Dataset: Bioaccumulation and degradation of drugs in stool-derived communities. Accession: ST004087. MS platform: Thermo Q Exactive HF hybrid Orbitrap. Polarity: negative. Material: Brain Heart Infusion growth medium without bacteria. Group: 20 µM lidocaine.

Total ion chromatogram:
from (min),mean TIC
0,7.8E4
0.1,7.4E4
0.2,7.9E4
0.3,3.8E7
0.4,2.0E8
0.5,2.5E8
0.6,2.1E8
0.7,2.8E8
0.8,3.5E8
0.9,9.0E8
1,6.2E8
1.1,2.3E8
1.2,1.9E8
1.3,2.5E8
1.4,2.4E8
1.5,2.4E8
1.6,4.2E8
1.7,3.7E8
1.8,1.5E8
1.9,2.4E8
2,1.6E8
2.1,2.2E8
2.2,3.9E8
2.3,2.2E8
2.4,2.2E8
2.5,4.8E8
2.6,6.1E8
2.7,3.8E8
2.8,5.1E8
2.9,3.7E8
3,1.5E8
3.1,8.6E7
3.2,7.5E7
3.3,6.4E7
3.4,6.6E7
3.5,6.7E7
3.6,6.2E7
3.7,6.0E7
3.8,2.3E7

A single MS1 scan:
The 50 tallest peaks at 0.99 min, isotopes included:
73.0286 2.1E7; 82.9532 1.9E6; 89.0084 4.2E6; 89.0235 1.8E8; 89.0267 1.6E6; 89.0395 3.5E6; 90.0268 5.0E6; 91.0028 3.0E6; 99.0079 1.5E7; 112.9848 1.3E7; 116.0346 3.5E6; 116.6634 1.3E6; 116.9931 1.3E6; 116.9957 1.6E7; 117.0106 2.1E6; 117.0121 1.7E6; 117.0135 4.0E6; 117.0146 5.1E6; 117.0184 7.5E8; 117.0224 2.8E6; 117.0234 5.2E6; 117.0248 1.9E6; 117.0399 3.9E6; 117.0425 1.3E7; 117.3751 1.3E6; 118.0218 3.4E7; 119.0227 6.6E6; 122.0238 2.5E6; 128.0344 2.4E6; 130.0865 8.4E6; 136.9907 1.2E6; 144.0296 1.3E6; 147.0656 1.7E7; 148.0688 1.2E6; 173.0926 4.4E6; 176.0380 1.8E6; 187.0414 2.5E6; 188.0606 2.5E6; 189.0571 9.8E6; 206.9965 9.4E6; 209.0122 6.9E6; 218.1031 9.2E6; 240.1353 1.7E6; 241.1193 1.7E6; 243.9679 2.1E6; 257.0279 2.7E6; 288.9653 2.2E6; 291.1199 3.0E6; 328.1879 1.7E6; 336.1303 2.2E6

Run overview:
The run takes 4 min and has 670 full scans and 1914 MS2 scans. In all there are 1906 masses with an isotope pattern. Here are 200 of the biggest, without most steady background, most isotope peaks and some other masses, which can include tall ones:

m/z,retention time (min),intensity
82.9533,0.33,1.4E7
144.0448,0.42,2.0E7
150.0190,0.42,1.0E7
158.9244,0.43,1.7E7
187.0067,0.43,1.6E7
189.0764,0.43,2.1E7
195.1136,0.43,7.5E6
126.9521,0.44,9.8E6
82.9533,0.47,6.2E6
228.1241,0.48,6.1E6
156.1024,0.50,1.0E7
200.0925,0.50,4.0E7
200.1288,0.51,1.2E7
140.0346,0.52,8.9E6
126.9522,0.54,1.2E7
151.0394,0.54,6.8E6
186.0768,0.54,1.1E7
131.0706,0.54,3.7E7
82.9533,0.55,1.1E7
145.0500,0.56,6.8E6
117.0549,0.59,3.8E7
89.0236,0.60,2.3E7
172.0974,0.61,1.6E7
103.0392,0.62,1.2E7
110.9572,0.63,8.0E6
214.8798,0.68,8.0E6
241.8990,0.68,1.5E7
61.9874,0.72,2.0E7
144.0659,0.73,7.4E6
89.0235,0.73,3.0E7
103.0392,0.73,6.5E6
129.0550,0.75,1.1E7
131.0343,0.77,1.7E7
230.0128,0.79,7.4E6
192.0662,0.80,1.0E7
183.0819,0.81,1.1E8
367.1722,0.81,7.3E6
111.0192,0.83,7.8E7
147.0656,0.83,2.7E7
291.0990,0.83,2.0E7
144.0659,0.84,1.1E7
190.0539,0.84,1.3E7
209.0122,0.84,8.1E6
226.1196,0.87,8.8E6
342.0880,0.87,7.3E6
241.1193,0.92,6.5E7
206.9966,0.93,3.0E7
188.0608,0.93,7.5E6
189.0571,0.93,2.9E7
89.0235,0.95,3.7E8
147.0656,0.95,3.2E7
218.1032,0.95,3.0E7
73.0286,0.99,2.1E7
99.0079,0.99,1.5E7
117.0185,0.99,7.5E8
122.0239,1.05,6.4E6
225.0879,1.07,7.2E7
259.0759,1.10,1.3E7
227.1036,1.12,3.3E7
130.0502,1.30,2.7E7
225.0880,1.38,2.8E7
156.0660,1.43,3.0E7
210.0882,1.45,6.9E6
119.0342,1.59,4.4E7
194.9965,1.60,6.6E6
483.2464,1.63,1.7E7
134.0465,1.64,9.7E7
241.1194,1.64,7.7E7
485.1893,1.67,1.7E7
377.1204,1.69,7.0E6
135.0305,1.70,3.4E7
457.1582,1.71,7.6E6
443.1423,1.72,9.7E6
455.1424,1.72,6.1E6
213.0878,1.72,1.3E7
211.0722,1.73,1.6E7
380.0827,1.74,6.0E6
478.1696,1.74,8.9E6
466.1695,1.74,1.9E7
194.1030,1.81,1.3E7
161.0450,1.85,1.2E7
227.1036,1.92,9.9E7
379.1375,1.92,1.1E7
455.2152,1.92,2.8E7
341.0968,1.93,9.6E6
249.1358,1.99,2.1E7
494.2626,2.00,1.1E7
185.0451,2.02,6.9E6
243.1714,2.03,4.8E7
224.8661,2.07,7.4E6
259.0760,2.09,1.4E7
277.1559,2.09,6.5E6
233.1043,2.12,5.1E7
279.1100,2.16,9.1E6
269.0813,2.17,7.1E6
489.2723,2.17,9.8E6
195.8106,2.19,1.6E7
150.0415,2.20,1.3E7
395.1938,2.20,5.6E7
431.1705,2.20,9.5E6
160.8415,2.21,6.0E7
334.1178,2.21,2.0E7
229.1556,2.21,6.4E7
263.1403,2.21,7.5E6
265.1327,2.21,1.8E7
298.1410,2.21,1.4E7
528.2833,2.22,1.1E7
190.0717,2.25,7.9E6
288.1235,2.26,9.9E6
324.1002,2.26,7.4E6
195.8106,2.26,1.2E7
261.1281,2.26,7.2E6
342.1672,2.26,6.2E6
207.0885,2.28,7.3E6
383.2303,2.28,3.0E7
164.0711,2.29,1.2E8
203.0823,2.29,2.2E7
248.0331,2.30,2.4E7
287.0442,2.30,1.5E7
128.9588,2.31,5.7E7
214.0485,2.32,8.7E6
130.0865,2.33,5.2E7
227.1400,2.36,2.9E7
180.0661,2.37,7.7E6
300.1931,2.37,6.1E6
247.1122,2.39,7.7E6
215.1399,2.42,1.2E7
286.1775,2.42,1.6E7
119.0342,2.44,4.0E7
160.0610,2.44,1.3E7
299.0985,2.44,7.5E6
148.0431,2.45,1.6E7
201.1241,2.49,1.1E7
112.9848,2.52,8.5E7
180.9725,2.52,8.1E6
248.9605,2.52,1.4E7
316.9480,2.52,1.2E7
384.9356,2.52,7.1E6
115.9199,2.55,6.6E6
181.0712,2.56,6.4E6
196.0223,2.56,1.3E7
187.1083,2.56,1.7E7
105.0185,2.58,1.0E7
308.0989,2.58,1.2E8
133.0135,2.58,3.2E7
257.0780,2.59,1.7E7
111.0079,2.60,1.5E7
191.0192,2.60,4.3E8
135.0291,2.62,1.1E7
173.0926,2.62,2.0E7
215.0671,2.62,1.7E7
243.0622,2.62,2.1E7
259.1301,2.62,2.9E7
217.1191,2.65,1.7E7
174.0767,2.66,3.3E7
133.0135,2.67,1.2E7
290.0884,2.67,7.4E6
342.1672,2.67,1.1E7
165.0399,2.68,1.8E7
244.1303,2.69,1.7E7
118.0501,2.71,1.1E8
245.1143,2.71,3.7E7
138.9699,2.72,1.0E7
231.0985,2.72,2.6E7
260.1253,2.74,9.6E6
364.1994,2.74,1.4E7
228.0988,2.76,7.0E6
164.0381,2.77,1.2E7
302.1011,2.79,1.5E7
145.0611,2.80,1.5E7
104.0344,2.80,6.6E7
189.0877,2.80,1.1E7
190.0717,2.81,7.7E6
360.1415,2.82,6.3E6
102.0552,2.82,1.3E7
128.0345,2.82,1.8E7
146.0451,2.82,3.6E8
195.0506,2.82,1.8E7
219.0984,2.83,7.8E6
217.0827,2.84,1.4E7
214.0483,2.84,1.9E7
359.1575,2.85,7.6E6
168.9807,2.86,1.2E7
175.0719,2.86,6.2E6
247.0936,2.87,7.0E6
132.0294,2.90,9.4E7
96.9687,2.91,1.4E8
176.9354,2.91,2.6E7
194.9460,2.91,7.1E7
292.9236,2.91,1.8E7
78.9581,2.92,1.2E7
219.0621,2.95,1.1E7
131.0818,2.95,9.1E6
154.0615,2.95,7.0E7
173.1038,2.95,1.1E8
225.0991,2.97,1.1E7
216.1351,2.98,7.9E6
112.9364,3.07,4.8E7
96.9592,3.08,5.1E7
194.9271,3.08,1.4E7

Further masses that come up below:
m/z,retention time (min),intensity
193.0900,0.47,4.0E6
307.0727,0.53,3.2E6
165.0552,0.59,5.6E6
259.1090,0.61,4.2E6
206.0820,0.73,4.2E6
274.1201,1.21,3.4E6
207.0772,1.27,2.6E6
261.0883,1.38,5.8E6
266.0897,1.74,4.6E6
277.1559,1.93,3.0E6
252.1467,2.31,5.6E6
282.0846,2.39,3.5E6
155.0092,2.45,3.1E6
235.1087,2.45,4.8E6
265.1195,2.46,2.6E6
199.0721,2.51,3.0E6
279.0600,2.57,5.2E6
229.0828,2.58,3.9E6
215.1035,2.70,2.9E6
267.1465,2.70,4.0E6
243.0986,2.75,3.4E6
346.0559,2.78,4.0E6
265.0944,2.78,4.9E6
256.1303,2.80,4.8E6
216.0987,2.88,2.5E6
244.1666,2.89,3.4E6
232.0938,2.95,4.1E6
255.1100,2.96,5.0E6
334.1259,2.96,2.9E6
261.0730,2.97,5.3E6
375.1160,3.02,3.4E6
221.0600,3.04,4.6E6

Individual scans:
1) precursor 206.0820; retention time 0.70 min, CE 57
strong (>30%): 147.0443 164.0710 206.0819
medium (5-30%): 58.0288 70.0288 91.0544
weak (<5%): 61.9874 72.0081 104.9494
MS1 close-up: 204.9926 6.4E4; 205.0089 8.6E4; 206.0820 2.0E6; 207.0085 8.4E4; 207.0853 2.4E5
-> Putatively N-acetylphenylalanine (C11H13NO3, [M-H]-): CC(=O)NC(Cc1ccccc1)C(=O)O Stereochemistry is not determined.
Peaks: 58.0288: C2H4NO- (loss of C9H8O2); 70.0288: C3H4NO- (loss of C8H8O2); 72.0081: C2H2NO2- (loss of C9H10O); 91.0544: C7H7- (loss of C4H5NO3); 147.0443: C9H7O2- (loss of C2H5NO); 164.0710: C9H10NO2- (loss of C2H2O); 206.0819: precursor

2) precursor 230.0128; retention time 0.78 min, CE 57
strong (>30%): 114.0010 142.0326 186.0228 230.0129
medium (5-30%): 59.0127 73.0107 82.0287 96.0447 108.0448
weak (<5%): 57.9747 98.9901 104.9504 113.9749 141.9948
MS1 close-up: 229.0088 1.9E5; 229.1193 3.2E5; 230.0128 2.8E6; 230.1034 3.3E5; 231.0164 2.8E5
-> [M-H]- of C8H9NO5S; best candidate, uncertain: O=C(O)C1CSC2(C(=O)O)CCC(=O)N12. Confidence 0.54. Class: Carboxylic acids and derivatives.
Peaks: 59.0127: C2H3O2- (loss of C6H5NO3S); 73.0107: C3H5S- (loss of C5H3NO5); 82.0287: C4H4NO- (loss of C4H4O4S); 96.0447: C5H6NO- (loss of C3H2O4S); 108.0448: C6H6NO- (loss of C2H2O4S); 114.0010: C4H4NOS- (loss of C4H4O4); 142.0326: C6H8NOS- (loss of C2O4); 186.0228: C7H8NO3S- (loss of CO2); 230.0129: precursor
Structure candidates for C8H9NO5S [M-H]-, most likely first: O=C(O)C1CSC2(C(=O)O)CCC(=O)N12 0.54; something else 0.46

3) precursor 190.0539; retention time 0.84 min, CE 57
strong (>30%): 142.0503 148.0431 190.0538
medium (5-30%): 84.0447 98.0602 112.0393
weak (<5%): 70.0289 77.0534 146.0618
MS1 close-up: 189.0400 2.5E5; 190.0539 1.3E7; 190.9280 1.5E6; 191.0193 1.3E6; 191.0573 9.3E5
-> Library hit: N-acetyl-dl-methionine; C7H13NO3S; [M-H]-; C(=O)(O)C(CCSC)N=C(C)O. (Organic acids and derivatives / Carboxylic acids and derivatives).
Peaks: 84.0447: C4H6NO- (loss of C3H6O2S); 98.0602: C5H8NO- (loss of C2H4O2S); 112.0393: C5H6NO2- (loss of C2H6OS); 142.0503: C6H8NO3- (loss of CH4S); 148.0431: C5H10NO2S- (loss of C2H2O); 190.0538: precursor

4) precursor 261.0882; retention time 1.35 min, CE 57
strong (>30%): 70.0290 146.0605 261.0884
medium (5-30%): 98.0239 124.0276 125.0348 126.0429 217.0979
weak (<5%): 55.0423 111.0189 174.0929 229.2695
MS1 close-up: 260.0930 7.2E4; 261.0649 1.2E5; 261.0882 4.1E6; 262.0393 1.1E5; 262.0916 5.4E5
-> Tentatively O=C(O)CC1NC(=O)C(Cc2ccccc2)NC1=O or a related isomer (C13H14N2O4, [M-H]-). Confidence 0.67. Class: Carboxylic acids and derivatives.
Peaks: 70.0290: C3H4NO- (loss of C10H9NO3); 98.0239: C4H4NO2- (loss of C9H9NO2); 111.0189: C4H3N2O2- (loss of C9H10O2); 125.0348: C5H5N2O2- (loss of C8H8O2); 146.0605: C9H8NO- (loss of C4H5NO3); 217.0979: C12H13N2O2- (loss of CO2); 261.0884: precursor

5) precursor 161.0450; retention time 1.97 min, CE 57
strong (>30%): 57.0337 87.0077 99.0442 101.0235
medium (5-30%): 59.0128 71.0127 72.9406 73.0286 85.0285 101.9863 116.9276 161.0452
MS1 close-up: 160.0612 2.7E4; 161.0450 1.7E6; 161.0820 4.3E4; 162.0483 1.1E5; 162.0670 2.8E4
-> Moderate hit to Meglutol, C(C)(O)(CC(=O)O)CC(=O)O; C6H10O5 as [M-H]-. The formula is firmer than the structure. Belongs to Lipids and lipid-like molecules > Fatty Acyls.
Peaks: 57.0337: C3H5O- (loss of C3H4O4); 59.0128: C2H3O2- (loss of C4H6O3); 73.0286: C3H5O2- (loss of C3H4O3); 99.0442: C5H7O2- (loss of CH2O3); 101.0235: C4H5O3- (loss of C2H4O2); 161.0452: precursor

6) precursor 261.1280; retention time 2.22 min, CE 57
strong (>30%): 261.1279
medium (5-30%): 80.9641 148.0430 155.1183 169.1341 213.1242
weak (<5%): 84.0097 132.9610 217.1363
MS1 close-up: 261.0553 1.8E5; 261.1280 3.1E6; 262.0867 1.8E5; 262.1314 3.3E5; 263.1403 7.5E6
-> Tentatively Leu-met, CSCCC(NC(=O)C(N)CC(C)C)C(=O)O or a related isomer (C11H22N2O3S, [M-H]-). Confidence 0.54.
Peaks: 80.9641: HO3S- (loss of C11H20N2); 84.0097: C3H2NO2- (loss of C8H19NOS); 148.0430: C5H10NO2S- (loss of C6H11NO); 155.1183: C8H15N2O- (loss of C3H6O2S); 169.1341: C9H17N2O- (loss of C2H4O2S); 213.1242: C10H17N2O3- (loss of CH4S); 217.1363: C10H21N2OS- (loss of CO2); 261.1279: precursor
Structure candidates for C11H22N2O3S [M-H]-, most likely first: H-Ile-Met-OH, CCC(C)C(N)C(=O)NC(CCSC)C(=O)O 0.18; Leu-met, CSCCC(NC(=O)C(N)CC(C)C)C(=O)O 0.18; something else 0.64

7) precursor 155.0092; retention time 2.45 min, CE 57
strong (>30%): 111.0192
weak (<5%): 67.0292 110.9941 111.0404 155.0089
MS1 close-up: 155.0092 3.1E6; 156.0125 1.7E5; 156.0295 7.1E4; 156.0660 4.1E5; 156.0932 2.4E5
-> [M-H]- of C5H4N2O4; best candidate, uncertain: Orotic acid, O=C(O)c1cc(O)nc(O)n1. Confidence 0.56. Class: Diazines.
Peaks: 111.0192: C4H3N2O2- (loss of CO2); 155.0089: precursor
Structure candidates for C5H4N2O4 [M-H]-, most likely first: Orotic acid, O=C(O)c1cc(O)nc(O)n1 0.56; something else 0.44

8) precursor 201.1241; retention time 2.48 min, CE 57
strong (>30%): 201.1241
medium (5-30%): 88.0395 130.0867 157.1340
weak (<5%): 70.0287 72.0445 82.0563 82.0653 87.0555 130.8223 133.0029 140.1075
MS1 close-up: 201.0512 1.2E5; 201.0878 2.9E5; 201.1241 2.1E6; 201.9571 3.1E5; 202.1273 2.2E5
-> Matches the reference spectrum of Ala-Leu. Formula C9H18N2O3, ion [M-H]-, structure CC(C)CC(NC(=O)C(C)N)C(=O)O. Could also be Ala-Ile (CCC(C)C(NC(=O)C(C)N)C(=O)O). Compound class: Organic acids and derivatives > Carboxylic acids and derivatives.
Peaks: 70.0287: C3H4NO- (loss of C6H13NO2); 87.0555: C3H7N2O- (loss of C6H10O2); 130.0867: C6H12NO2- (loss of C3H5NO); 140.1075: C8H14NO- (loss of CH3NO2); 157.1340: C8H17N2O- (loss of CO2); 201.1241: precursor

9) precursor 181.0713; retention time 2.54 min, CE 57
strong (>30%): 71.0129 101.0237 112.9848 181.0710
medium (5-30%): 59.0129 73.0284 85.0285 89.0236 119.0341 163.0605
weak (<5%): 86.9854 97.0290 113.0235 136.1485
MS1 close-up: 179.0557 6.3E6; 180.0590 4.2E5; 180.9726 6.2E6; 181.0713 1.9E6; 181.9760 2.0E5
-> Likely Mannitol, OCC(O)C(O)C(O)C(O)CO or a close isomer (C6H14O6, [M-H]-). Confidence 0.88. Class: Organooxygen compounds. The spectrum may be mixed.
Peaks: 59.0129: C2H3O2- (loss of C4H10O4); 71.0129: C3H3O2-; 73.0284: C3H5O2- (loss of C3H8O4); 85.0285: C4H5O2-; 89.0236: C3H5O3- (loss of C3H8O3); 101.0237: C4H5O3-; 119.0341: C4H7O4- (loss of C2H6O2); 163.0605: C6H11O5- (loss of H2O); 181.0710: precursor

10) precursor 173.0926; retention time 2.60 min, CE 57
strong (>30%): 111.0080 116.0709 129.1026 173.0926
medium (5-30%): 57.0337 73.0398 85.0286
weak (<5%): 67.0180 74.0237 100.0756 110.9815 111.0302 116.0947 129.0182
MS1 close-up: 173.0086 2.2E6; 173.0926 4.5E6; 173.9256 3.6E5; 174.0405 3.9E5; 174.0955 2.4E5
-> Tentatively Gly-Val, CC(C)C(NC(=O)CN)C(=O)O or a related isomer (C7H14N2O3, [M-H]-). Confidence 0.69. Class: Carboxylic acids and derivatives.
Peaks: 57.0337: C3H5O- (loss of C4H8N2O2); 67.0180: C4H3O- (loss of C3H10N2O2); 73.0398: C2H5N2O- (loss of C5H8O2); 85.0286: C4H5O2- (loss of C3H8N2O); 116.0709: C5H10NO2- (loss of C2H3NO); 129.1026: C6H13N2O- (loss of CO2); 173.0926: precursor

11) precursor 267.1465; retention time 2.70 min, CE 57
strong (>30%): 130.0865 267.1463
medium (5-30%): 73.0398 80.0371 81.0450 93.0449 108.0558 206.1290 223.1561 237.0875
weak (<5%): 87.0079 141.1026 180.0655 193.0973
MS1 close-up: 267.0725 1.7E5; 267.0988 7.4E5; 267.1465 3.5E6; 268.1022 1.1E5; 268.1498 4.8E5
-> Tentatively Histidinyl-Leucine, CC(C)CC(NC(=O)C(N)Cc1c[nH]cn1)C(=O)O or a related isomer (C12H20N4O3, [M-H]-). Confidence 0.58. Class: Carboxylic acids and derivatives.
Peaks: 73.0398: C2H5N2O- (loss of C10H14N2O2); 81.0450: C4H5N2- (loss of C8H14N2O3); 87.0079: C3H3O3- (loss of C9H16N4); 93.0449: C5H5N2- (loss of C7H14N2O3); 108.0558: C5H6N3- (loss of C7H13NO3); 130.0865: C6H12NO2- (loss of C6H7N3O); 141.1026: C7H13N2O- (loss of C5H6N2O2); 180.0655: C9H10NO3- (loss of C3H9N3); 193.0973: C10H13N2O2- (loss of C2H6N2O); 206.1290: C11H16N3O- (loss of CH3NO2); 223.1561: C11H19N4O- (loss of CO2); 267.1463: precursor
Structure candidates for C12H20N4O3 [M-H]-, most likely first: Histidinyl-Leucine, CC(C)CC(NC(=O)C(N)Cc1c[nH]cn1)C(=O)O 0.26; Histidinyl-Isoleucine, CCC(C)C(NC(=O)C(N)Cc1c[nH]cn1)C(=O)O 0.16; something else 0.58

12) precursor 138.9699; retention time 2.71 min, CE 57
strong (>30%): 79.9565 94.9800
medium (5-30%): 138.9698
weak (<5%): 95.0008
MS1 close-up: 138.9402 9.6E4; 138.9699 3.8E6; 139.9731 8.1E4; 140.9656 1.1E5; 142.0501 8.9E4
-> Likely Sulfoacetic acid, O=C(O)CS(=O)(=O)O (C2H4O5S, [M-H]-). Confidence 0.80. Class: Organic sulfonic acids and derivatives.
Peaks: 94.9800: CH3O3S- (loss of CO2); 138.9698: precursor
Structure candidates for C2H4O5S [M-H]-, most likely first: Sulfoacetic acid, O=C(O)CS(=O)(=O)O 0.80; something else 0.20

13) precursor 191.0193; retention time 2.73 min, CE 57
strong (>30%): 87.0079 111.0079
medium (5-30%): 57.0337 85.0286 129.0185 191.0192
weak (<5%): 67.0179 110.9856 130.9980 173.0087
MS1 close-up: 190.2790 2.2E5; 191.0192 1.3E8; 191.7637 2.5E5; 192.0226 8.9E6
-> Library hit: Citric acid; C6H8O7; [M-H]-; O=C(O)CC(O)(CC(=O)O)C(=O)O.
Peaks: 57.0337: C3H5O- (loss of C3H2O6); 67.0179: C4H3O- (loss of C2H4O6); 85.0286: C4H5O2- (loss of C2H2O5); 87.0079: C3H3O3- (loss of C3H4O4); 111.0079: C5H3O3- (loss of CH4O4); 129.0185: C5H5O4- (loss of CH2O3); 130.9980: C4H3O5- (loss of C2H4O2); 173.0087: C6H5O6- (loss of H2O); 191.0192: precursor

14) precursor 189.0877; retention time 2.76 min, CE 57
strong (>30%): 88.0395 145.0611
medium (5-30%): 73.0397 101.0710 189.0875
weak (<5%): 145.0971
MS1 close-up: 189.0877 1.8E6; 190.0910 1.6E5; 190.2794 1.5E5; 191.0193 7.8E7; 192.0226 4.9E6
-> Tentatively H-thr-ala-oh, CC(NC(=O)C(N)C(C)O)C(=O)O or a related isomer (C7H14N2O4, [M-H]-). Confidence 0.57. Class: Carboxylic acids and derivatives.
Peaks: 73.0397: C2H5N2O- (loss of C5H8O3); 88.0395: C3H6NO2- (loss of C4H7NO2); 101.0710: C4H9N2O- (loss of C3H4O3); 145.0611: C5H9N2O3- (loss of C2H4O); 189.0875: precursor

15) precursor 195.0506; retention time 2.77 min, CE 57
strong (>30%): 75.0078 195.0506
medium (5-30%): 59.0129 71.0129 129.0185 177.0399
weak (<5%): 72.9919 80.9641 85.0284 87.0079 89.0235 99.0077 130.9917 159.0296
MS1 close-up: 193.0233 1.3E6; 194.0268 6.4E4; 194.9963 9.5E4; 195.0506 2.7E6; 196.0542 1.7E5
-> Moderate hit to Gluconic acid, O=C(O)C(O)C(O)C(O)C(O)CO; C6H12O7 as [M-H]-. The formula is firmer than the structure. Belongs to Organic oxygen compounds / Organooxygen compounds.
Peaks: 59.0129: C2H3O2- (loss of C4H8O5); 71.0129: C3H3O2- (loss of C3H8O5); 72.9919: C2HO3- (loss of C4H10O4); 75.0078: C2H3O3- (loss of C4H8O4); 85.0284: C4H5O2- (loss of C2H6O5); 87.0079: C3H3O3- (loss of C3H8O4); 89.0235: C3H5O3- (loss of C3H6O4); 99.0077: C4H3O3-; 129.0185: C5H5O4-; 159.0296: C6H7O5- (loss of 2 H2O); 177.0399: C6H9O6- (loss of H2O); 195.0506: precursor

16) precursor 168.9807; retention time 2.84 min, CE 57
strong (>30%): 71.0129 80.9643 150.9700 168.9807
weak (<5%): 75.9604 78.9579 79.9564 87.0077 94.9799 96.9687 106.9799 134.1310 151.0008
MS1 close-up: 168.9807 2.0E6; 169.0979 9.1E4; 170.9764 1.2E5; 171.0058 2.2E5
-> Likely 3-sulfolactic acid, O=C(O)C(O)CS(=O)(=O)O (C3H6O6S, [M-H]-). Confidence 0.77.
Peaks: 71.0129: C3H3O2- (loss of H2O4S); 80.9643: HO3S- (loss of C3H4O3); 150.9700: C3H3O5S- (loss of H2O); 168.9807: precursor
Structure candidates for C3H6O6S [M-H]-, most likely first: 3-sulfolactic acid, O=C(O)C(O)CS(=O)(=O)O 0.77; something else 0.23

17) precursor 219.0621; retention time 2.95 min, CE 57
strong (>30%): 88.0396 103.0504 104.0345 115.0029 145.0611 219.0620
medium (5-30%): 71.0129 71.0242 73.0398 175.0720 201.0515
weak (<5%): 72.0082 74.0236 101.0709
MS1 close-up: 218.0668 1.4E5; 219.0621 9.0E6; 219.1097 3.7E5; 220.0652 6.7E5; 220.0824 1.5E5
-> Tentatively H-ser-asp-oh, NC(CO)C(=O)NC(CC(=O)O)C(=O)O or a related isomer (C7H12N2O6, [M-H]-). Confidence 0.63. Class: Carboxylic acids and derivatives.
Peaks: 71.0129: C3H3O2- (loss of C4H8N2O4); 71.0242: C2H3N2O- (loss of C5H8O5); 72.0082: C2H2NO2- (loss of C5H9NO4); 73.0398: C2H5N2O- (loss of C5H6O5); 74.0236: C2H4NO2- (loss of C5H7NO4); 88.0396: C3H6NO2- (loss of C4H5NO4); 101.0709: C4H9N2O- (loss of C3H2O5); 103.0504: C3H7N2O2- (loss of C4H4O4); 104.0345: C3H6NO3- (loss of C4H5NO3); 115.0029: C4H3O4- (loss of C3H8N2O2); 145.0611: C5H9N2O3- (loss of C2H2O3); 175.0720: C6H11N2O4- (loss of CO2); 201.0515: C7H9N2O5- (loss of H2O); 219.0620: precursor

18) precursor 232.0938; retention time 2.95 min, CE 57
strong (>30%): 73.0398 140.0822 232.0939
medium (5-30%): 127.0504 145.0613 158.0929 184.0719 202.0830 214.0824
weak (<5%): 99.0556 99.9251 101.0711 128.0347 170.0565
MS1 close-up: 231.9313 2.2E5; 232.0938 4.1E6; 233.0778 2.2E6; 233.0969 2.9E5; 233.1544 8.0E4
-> Tentatively Ser-Gln, NC(=O)CCC(NC(=O)C(N)CO)C(=O)O or a related isomer (C8H15N3O5, [M-H]-). Confidence 0.70. Class: Carboxylic acids and derivatives.
Peaks: 73.0398: C2H5N2O- (loss of C6H9NO4); 99.0556: C4H7N2O- (loss of C4H7NO4); 101.0711: C4H9N2O- (loss of C4H5NO4); 127.0504: C5H7N2O2- (loss of C3H7NO3); 128.0347: C5H6NO3- (loss of C3H8N2O2); 140.0822: C6H10N3O- (loss of C2H4O4); 145.0613: C5H9N2O3- (loss of C3H5NO2); 158.0929: C6H12N3O2- (loss of C2H2O3); 170.0565: C6H8N3O3- (loss of C2H6O2); 184.0719: C7H10N3O3- (loss of CH4O2); 202.0830: C7H12N3O4- (loss of CH2O); 214.0824: C8H12N3O4- (loss of H2O); 232.0939: precursor

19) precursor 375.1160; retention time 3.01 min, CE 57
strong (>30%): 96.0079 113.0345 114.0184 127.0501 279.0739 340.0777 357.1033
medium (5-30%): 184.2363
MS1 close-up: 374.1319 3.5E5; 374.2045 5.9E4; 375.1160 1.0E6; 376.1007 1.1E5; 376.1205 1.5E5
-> Likely Asp-Glu-Asn, NC(=O)CC(NC(=O)C(CCC(=O)O)NC(=O)C(N)CC(=O)O)C(=O)O or a close isomer (C13H20N4O9, [M-H]-). Confidence 0.70. Class: Polypeptides.
Peaks: 96.0079: C4H2NO2-; 113.0345: C4H5N2O2-; 114.0184: C4H4NO3-; 127.0501: C5H7N2O2-; 279.0739: C11H11N4O5-; 340.0777: C13H14N3O8- (loss of H2O + NH3); 357.1033: C13H17N4O8- (loss of H2O)

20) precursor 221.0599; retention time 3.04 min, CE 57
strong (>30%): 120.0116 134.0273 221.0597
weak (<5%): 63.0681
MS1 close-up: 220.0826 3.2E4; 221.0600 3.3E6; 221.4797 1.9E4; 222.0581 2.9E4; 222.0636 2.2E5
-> [M-H]- of C7H14N2O4S; best candidate, uncertain: Cystathionine, NC(CCSCC(N)C(=O)O)C(=O)O. Confidence 0.60. Class: Carboxylic acids and derivatives.
Peaks: 120.0116: C3H6NO2S- (loss of C4H7NO2); 134.0273: C4H8NO2S- (loss of C3H5NO2); 221.0597: precursor
Structure candidates for C7H14N2O4S [M-H]-, most likely first: Cystathionine, NC(CCSCC(N)C(=O)O)C(=O)O 0.60; CC(SCC(N)C(=O)O)C(N)C(=O)O 0.16; something else 0.24

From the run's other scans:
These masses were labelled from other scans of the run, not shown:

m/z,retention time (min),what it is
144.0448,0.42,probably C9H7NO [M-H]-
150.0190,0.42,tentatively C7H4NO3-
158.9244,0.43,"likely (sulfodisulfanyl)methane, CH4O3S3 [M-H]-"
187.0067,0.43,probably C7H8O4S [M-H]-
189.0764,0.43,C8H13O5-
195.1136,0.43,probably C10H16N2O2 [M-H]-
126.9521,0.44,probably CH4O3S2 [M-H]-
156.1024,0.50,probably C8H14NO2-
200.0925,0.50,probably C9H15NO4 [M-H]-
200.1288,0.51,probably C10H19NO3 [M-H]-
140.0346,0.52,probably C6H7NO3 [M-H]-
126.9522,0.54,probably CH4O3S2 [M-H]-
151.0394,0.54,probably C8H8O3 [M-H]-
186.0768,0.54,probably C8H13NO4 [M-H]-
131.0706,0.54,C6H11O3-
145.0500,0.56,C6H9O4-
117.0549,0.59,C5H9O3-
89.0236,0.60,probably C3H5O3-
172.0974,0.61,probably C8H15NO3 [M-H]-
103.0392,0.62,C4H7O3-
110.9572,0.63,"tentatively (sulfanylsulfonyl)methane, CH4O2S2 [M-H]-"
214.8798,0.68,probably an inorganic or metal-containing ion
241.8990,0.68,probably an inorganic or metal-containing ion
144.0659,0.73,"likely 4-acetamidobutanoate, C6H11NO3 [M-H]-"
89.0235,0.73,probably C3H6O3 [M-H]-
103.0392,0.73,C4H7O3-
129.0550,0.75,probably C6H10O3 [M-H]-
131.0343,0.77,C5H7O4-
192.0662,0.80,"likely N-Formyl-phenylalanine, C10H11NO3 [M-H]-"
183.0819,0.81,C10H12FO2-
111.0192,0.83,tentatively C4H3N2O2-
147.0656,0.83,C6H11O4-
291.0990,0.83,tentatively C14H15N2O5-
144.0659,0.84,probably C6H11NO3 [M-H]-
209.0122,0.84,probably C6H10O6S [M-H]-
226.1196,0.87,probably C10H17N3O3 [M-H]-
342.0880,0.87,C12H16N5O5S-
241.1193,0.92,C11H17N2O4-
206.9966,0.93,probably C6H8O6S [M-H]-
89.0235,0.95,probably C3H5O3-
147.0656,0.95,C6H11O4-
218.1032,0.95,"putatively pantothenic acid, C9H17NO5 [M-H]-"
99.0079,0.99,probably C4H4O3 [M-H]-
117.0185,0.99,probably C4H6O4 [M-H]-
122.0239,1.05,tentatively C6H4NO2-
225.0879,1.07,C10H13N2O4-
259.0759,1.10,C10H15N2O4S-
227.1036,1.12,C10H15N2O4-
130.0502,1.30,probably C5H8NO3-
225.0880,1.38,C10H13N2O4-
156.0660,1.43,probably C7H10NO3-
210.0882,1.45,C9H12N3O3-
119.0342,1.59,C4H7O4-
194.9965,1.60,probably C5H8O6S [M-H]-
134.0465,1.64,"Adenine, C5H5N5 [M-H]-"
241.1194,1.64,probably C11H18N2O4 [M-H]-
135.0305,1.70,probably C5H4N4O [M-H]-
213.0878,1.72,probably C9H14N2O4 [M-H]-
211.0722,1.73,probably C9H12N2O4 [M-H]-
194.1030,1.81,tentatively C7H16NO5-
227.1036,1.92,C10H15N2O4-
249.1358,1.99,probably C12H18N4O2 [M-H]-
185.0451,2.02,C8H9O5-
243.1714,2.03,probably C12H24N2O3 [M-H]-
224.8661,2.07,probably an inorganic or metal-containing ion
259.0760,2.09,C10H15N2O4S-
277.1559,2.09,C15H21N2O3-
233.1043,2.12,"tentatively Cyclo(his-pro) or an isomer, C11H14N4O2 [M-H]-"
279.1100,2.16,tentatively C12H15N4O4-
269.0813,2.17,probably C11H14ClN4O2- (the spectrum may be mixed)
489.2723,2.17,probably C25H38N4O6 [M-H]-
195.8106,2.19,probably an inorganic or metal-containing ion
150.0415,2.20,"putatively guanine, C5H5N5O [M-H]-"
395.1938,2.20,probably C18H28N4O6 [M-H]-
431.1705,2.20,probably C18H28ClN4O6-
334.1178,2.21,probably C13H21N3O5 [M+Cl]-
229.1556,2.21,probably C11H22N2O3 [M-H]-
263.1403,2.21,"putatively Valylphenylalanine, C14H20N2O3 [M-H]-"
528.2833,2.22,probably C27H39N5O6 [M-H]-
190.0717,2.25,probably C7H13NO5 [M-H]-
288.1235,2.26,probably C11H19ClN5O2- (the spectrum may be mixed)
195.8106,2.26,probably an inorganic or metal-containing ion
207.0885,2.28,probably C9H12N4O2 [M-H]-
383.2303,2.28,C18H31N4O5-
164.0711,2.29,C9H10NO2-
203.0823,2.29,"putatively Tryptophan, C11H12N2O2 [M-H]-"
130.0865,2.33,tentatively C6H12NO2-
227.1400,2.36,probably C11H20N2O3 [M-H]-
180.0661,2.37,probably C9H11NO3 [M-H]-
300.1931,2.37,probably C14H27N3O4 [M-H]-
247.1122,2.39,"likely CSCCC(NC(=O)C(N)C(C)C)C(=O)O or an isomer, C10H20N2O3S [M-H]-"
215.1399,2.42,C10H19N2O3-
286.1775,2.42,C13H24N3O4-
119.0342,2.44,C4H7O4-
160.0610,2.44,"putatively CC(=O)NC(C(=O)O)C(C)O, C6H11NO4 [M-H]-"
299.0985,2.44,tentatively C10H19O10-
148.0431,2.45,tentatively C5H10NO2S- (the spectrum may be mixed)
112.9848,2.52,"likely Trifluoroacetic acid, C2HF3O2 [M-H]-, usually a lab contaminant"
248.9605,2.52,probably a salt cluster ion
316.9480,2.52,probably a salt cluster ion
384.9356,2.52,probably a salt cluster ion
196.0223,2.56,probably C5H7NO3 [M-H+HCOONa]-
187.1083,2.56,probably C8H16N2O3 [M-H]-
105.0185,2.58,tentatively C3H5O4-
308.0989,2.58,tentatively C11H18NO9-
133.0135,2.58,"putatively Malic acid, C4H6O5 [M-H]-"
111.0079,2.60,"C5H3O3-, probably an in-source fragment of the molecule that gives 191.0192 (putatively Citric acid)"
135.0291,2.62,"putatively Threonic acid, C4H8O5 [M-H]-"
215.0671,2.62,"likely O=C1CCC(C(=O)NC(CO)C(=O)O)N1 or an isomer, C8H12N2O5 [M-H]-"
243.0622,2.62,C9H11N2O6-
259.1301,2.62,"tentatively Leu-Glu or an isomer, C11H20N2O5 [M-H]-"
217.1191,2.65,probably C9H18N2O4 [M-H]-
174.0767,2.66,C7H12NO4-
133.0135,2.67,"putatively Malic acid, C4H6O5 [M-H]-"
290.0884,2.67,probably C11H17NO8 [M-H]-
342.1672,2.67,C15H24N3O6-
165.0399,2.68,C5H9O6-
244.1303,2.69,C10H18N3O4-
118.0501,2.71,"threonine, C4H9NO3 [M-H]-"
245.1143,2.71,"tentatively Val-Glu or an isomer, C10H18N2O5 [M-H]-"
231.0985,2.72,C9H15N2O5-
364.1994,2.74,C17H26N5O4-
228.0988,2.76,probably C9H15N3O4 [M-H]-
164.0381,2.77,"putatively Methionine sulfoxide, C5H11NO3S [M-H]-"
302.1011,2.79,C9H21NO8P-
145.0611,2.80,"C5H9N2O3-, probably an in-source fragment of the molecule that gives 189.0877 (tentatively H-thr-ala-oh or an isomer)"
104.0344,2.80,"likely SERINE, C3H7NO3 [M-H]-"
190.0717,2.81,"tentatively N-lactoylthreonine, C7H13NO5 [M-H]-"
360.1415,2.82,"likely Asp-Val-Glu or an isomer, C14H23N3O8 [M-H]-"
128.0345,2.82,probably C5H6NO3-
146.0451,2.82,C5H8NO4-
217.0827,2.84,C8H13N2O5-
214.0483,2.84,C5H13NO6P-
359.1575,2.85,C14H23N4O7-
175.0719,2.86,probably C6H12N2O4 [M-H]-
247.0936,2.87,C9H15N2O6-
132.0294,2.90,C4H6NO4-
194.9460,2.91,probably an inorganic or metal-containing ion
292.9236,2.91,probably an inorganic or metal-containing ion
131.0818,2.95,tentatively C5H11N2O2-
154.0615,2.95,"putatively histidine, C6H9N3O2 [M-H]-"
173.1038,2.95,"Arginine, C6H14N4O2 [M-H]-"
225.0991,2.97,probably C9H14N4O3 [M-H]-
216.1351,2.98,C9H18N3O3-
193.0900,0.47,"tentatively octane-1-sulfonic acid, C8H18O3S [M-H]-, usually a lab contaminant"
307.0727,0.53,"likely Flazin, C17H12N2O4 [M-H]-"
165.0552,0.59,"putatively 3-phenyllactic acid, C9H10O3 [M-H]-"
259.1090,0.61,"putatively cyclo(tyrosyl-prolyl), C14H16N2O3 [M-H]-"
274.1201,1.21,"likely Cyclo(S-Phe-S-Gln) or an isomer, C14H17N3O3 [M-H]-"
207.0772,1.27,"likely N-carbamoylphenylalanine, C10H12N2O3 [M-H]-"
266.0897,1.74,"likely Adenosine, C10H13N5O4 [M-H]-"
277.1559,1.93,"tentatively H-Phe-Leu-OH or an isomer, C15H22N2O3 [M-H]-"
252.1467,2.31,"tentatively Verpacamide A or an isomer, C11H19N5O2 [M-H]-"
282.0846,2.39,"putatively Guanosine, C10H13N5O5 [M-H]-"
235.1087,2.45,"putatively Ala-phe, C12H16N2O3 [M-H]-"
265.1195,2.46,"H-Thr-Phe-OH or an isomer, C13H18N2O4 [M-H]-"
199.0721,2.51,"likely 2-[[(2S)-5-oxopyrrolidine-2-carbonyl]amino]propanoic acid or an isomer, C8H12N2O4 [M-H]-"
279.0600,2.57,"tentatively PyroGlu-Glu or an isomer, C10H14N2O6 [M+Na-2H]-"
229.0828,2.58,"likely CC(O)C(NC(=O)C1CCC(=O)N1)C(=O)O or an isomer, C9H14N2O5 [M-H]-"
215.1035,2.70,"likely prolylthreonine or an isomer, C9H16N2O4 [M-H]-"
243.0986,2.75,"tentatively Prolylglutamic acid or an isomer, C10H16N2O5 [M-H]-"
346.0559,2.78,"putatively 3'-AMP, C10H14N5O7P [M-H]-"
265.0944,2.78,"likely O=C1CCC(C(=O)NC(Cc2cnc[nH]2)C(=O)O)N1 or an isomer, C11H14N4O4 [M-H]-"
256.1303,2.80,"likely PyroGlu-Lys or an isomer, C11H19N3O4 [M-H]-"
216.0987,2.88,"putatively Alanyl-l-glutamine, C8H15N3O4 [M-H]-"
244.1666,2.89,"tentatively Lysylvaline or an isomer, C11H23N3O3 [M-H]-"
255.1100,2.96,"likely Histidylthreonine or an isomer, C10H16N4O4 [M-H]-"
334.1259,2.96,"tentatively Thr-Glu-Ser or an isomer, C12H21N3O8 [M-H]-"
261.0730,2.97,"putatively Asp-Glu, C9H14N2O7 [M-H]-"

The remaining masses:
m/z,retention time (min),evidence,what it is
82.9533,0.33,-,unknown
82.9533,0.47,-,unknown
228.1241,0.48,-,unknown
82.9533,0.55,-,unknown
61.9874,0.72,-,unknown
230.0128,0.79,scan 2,"tentatively O=C(O)C1CSC2(C(=O)O)CCC(=O)N12, C8H9NO5S [M-H]-"
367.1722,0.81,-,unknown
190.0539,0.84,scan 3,"putatively N-acetyl-dl-methionine, C7H13NO3S [M-H]-"
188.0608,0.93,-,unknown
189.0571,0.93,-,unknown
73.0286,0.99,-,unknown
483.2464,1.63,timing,probably [2M-H]- of the molecule that gives 241.1194 (C11H18N2O4)
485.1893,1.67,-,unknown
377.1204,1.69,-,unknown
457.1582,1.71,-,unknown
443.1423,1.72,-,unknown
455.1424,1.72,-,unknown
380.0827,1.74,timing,probably [M+CF3COO]- of the molecule that gives 266.0897 (likely Adenosine)
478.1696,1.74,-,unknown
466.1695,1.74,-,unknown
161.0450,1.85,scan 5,"tentatively Meglutol or an isomer, C6H10O5 [M-H]-"
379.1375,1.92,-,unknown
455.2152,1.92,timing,probably [2M-H]- of the molecule that gives 227.1036 (C10H16N2O4)
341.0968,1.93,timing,probably [M+CF3COO]- of the molecule that gives 227.1036 (C10H16N2O4)
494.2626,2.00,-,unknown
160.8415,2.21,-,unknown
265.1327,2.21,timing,probably [M+Cl]- of the molecule that gives 229.1556 (C11H22N2O3)
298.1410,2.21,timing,probably [M-H]- of the molecule that gives 334.1178 (C13H21N3O5)
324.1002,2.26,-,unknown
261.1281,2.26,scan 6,"tentatively Leu-met or an isomer, C11H22N2O3S [M-H]-"
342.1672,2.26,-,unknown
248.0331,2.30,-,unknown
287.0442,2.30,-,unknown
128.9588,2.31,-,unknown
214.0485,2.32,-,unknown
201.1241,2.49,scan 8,"putatively Ala-Leu or an isomer, C9H18N2O3 [M-H]-"
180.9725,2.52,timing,"probably [M-H+HCOONa]- of the molecule that gives 112.9848 (likely Trifluoroacetic acid), usually a lab contaminant"
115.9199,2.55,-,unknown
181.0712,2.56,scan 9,"likely Mannitol or an isomer, C6H14O6 [M-H]- (the spectrum may be mixed)"
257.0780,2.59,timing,probably [M-H]- of the molecule that gives 279.0600 (tentatively PyroGlu-Glu or an isomer)
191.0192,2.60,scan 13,"putatively Citric acid, C6H8O7 [M-H]-"
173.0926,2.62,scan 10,"tentatively Gly-Val or an isomer, C7H14N2O3 [M-H]-"
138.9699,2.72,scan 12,"likely Sulfoacetic acid, C2H4O5S [M-H]-"
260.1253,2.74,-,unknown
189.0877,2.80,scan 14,"tentatively H-thr-ala-oh or an isomer, C7H14N2O4 [M-H]-"
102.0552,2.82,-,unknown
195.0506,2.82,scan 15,"tentatively Gluconic acid or an isomer, C6H12O7 [M-H]-"
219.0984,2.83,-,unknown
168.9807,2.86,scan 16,"likely 3-sulfolactic acid, C3H6O6S [M-H]-"
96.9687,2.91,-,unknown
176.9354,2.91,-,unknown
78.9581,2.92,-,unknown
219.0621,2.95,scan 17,"tentatively H-ser-asp-oh or an isomer, C7H12N2O6 [M-H]-"
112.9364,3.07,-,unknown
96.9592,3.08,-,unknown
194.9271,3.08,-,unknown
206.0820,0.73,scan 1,"putatively N-acetylphenylalanine, C11H13NO3 [M-H]-"
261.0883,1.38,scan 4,"tentatively O=C(O)CC1NC(=O)C(Cc2ccccc2)NC1=O or an isomer, C13H14N2O4 [M-H]-"
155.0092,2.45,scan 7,"tentatively Orotic acid, C5H4N2O4 [M-H]-"
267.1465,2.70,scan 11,"tentatively Histidinyl-Leucine or an isomer, C12H20N4O3 [M-H]-"
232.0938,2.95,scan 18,"tentatively Ser-Gln or an isomer, C8H15N3O5 [M-H]-"
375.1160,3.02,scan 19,"likely Asp-Glu-Asn or an isomer, C13H20N4O9 [M-H]-"
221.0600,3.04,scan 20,"tentatively Cystathionine, C7H14N2O4S [M-H]-"

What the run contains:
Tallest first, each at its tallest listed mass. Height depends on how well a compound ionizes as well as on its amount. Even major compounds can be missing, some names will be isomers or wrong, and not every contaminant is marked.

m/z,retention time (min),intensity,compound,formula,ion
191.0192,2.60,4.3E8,putatively Citric acid,C6H8O7,[M-H]-
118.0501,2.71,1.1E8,threonine,C4H9NO3,[M-H]-
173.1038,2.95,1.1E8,Arginine,C6H14N4O2,[M-H]-
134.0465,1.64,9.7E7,Adenine,C5H5N5,[M-H]-
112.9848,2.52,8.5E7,"likely Trifluoroacetic acid, usually a lab contaminant",C2HF3O2,[M-H]-
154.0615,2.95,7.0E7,putatively histidine,C6H9N3O2,[M-H]-
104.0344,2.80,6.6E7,likely SERINE,C3H7NO3,[M-H]-
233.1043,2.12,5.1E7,tentatively Cyclo(his-pro) or an isomer,C11H14N4O2,[M-H]-
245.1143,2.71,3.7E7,tentatively Val-Glu or an isomer,C10H18N2O5,[M-H]-
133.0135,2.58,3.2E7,putatively Malic acid,C4H6O5,[M-H]-
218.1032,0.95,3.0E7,putatively pantothenic acid,C9H17NO5,[M-H]-
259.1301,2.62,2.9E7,tentatively Leu-Glu or an isomer,C11H20N2O5,[M-H]-
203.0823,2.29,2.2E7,putatively Tryptophan,C11H12N2O2,[M-H]-
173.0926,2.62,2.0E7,tentatively Gly-Val or an isomer,C7H14N2O3,[M-H]-
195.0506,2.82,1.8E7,tentatively Gluconic acid or an isomer,C6H12O7,[M-H]-
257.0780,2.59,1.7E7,tentatively PyroGlu-Glu or an isomer,C10H14N2O6,probably [M-H]-
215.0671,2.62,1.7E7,likely O=C1CCC(C(=O)NC(CO)C(=O)O)N1 or an isomer,C8H12N2O5,[M-H]-
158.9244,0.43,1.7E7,likely (sulfodisulfanyl)methane,CH4O3S3,[M-H]-
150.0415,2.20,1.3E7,putatively guanine,C5H5N5O,[M-H]-
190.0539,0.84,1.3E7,putatively N-acetyl-dl-methionine,C7H13NO3S,[M-H]-
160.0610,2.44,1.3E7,putatively CC(=O)NC(C(=O)O)C(C)O,C6H11NO4,[M-H]-
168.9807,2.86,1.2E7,likely 3-sulfolactic acid,C3H6O6S,[M-H]-
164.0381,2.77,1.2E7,putatively Methionine sulfoxide,C5H11NO3S,[M-H]-
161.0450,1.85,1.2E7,tentatively Meglutol or an isomer,C6H10O5,[M-H]-
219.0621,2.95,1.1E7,tentatively H-ser-asp-oh or an isomer,C7H12N2O6,[M-H]-
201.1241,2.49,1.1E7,putatively Ala-Leu or an isomer,C9H18N2O3,[M-H]-
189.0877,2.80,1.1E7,tentatively H-thr-ala-oh or an isomer,C7H14N2O4,[M-H]-
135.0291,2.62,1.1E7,putatively Threonic acid,C4H8O5,[M-H]-
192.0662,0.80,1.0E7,likely N-Formyl-phenylalanine,C10H11NO3,[M-H]-
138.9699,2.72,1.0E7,likely Sulfoacetic acid,C2H4O5S,[M-H]-
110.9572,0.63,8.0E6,tentatively (sulfanylsulfonyl)methane,CH4O2S2,[M-H]-
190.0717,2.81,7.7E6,tentatively N-lactoylthreonine,C7H13NO5,[M-H]-
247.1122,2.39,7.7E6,likely CSCCC(NC(=O)C(N)C(C)C)C(=O)O or an isomer,C10H20N2O3S,[M-H]-
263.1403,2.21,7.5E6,putatively Valylphenylalanine,C14H20N2O3,[M-H]-
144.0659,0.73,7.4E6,likely 4-acetamidobutanoate,C6H11NO3,[M-H]-
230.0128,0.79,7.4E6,tentatively O=C(O)C1CSC2(C(=O)O)CCC(=O)N12,C8H9NO5S,[M-H]-
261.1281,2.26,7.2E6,tentatively Leu-met or an isomer,C11H22N2O3S,[M-H]-
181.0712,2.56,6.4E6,likely Mannitol or an isomer (the spectrum may be mixed),C6H14O6,[M-H]-
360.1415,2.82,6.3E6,likely Asp-Val-Glu or an isomer,C14H23N3O8,[M-H]-
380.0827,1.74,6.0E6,likely Adenosine,C10H13N5O4,probably [M+CF3COO]-
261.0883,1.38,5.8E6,tentatively O=C(O)CC1NC(=O)C(Cc2ccccc2)NC1=O or an isomer,C13H14N2O4,[M-H]-
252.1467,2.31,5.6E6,tentatively Verpacamide A or an isomer,C11H19N5O2,[M-H]-
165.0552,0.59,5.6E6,putatively 3-phenyllactic acid,C9H10O3,[M-H]-
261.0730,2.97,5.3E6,putatively Asp-Glu,C9H14N2O7,[M-H]-
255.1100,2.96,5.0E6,likely Histidylthreonine or an isomer,C10H16N4O4,[M-H]-
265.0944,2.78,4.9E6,likely O=C1CCC(C(=O)NC(Cc2cnc[nH]2)C(=O)O)N1 or an isomer,C11H14N4O4,[M-H]-
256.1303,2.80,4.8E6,likely PyroGlu-Lys or an isomer,C11H19N3O4,[M-H]-
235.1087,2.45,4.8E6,putatively Ala-phe,C12H16N2O3,[M-H]-
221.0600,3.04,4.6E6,tentatively Cystathionine,C7H14N2O4S,[M-H]-
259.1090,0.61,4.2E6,putatively cyclo(tyrosyl-prolyl),C14H16N2O3,[M-H]-
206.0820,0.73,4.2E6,putatively N-acetylphenylalanine,C11H13NO3,[M-H]-
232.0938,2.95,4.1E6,tentatively Ser-Gln or an isomer,C8H15N3O5,[M-H]-
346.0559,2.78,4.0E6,putatively 3'-AMP,C10H14N5O7P,[M-H]-
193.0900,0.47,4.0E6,"tentatively octane-1-sulfonic acid, usually a lab contaminant",C8H18O3S,[M-H]-
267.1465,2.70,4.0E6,tentatively Histidinyl-Leucine or an isomer,C12H20N4O3,[M-H]-
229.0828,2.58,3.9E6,likely CC(O)C(NC(=O)C1CCC(=O)N1)C(=O)O or an isomer,C9H14N2O5,[M-H]-
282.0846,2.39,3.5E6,putatively Guanosine,C10H13N5O5,[M-H]-
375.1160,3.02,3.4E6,likely Asp-Glu-Asn or an isomer,C13H20N4O9,[M-H]-
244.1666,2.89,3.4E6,tentatively Lysylvaline or an isomer,C11H23N3O3,[M-H]-
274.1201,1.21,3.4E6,likely Cyclo(S-Phe-S-Gln) or an isomer,C14H17N3O3,[M-H]-
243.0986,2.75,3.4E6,tentatively Prolylglutamic acid or an isomer,C10H16N2O5,[M-H]-
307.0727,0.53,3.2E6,likely Flazin,C17H12N2O4,[M-H]-
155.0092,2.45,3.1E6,tentatively Orotic acid,C5H4N2O4,[M-H]-
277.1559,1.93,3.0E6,tentatively H-Phe-Leu-OH or an isomer,C15H22N2O3,[M-H]-
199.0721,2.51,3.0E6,likely 2-[[(2S)-5-oxopyrrolidine-2-carbonyl]amino]propanoic acid or an isomer,C8H12N2O4,[M-H]-
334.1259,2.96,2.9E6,tentatively Thr-Glu-Ser or an isomer,C12H21N3O8,[M-H]-
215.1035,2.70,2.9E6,likely prolylthreonine or an isomer,C9H16N2O4,[M-H]-
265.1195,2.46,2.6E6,H-Thr-Phe-OH or an isomer,C13H18N2O4,[M-H]-
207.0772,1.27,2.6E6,likely N-carbamoylphenylalanine,C10H12N2O3,[M-H]-
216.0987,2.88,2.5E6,putatively Alanyl-l-glutamine,C8H15N3O4,[M-H]-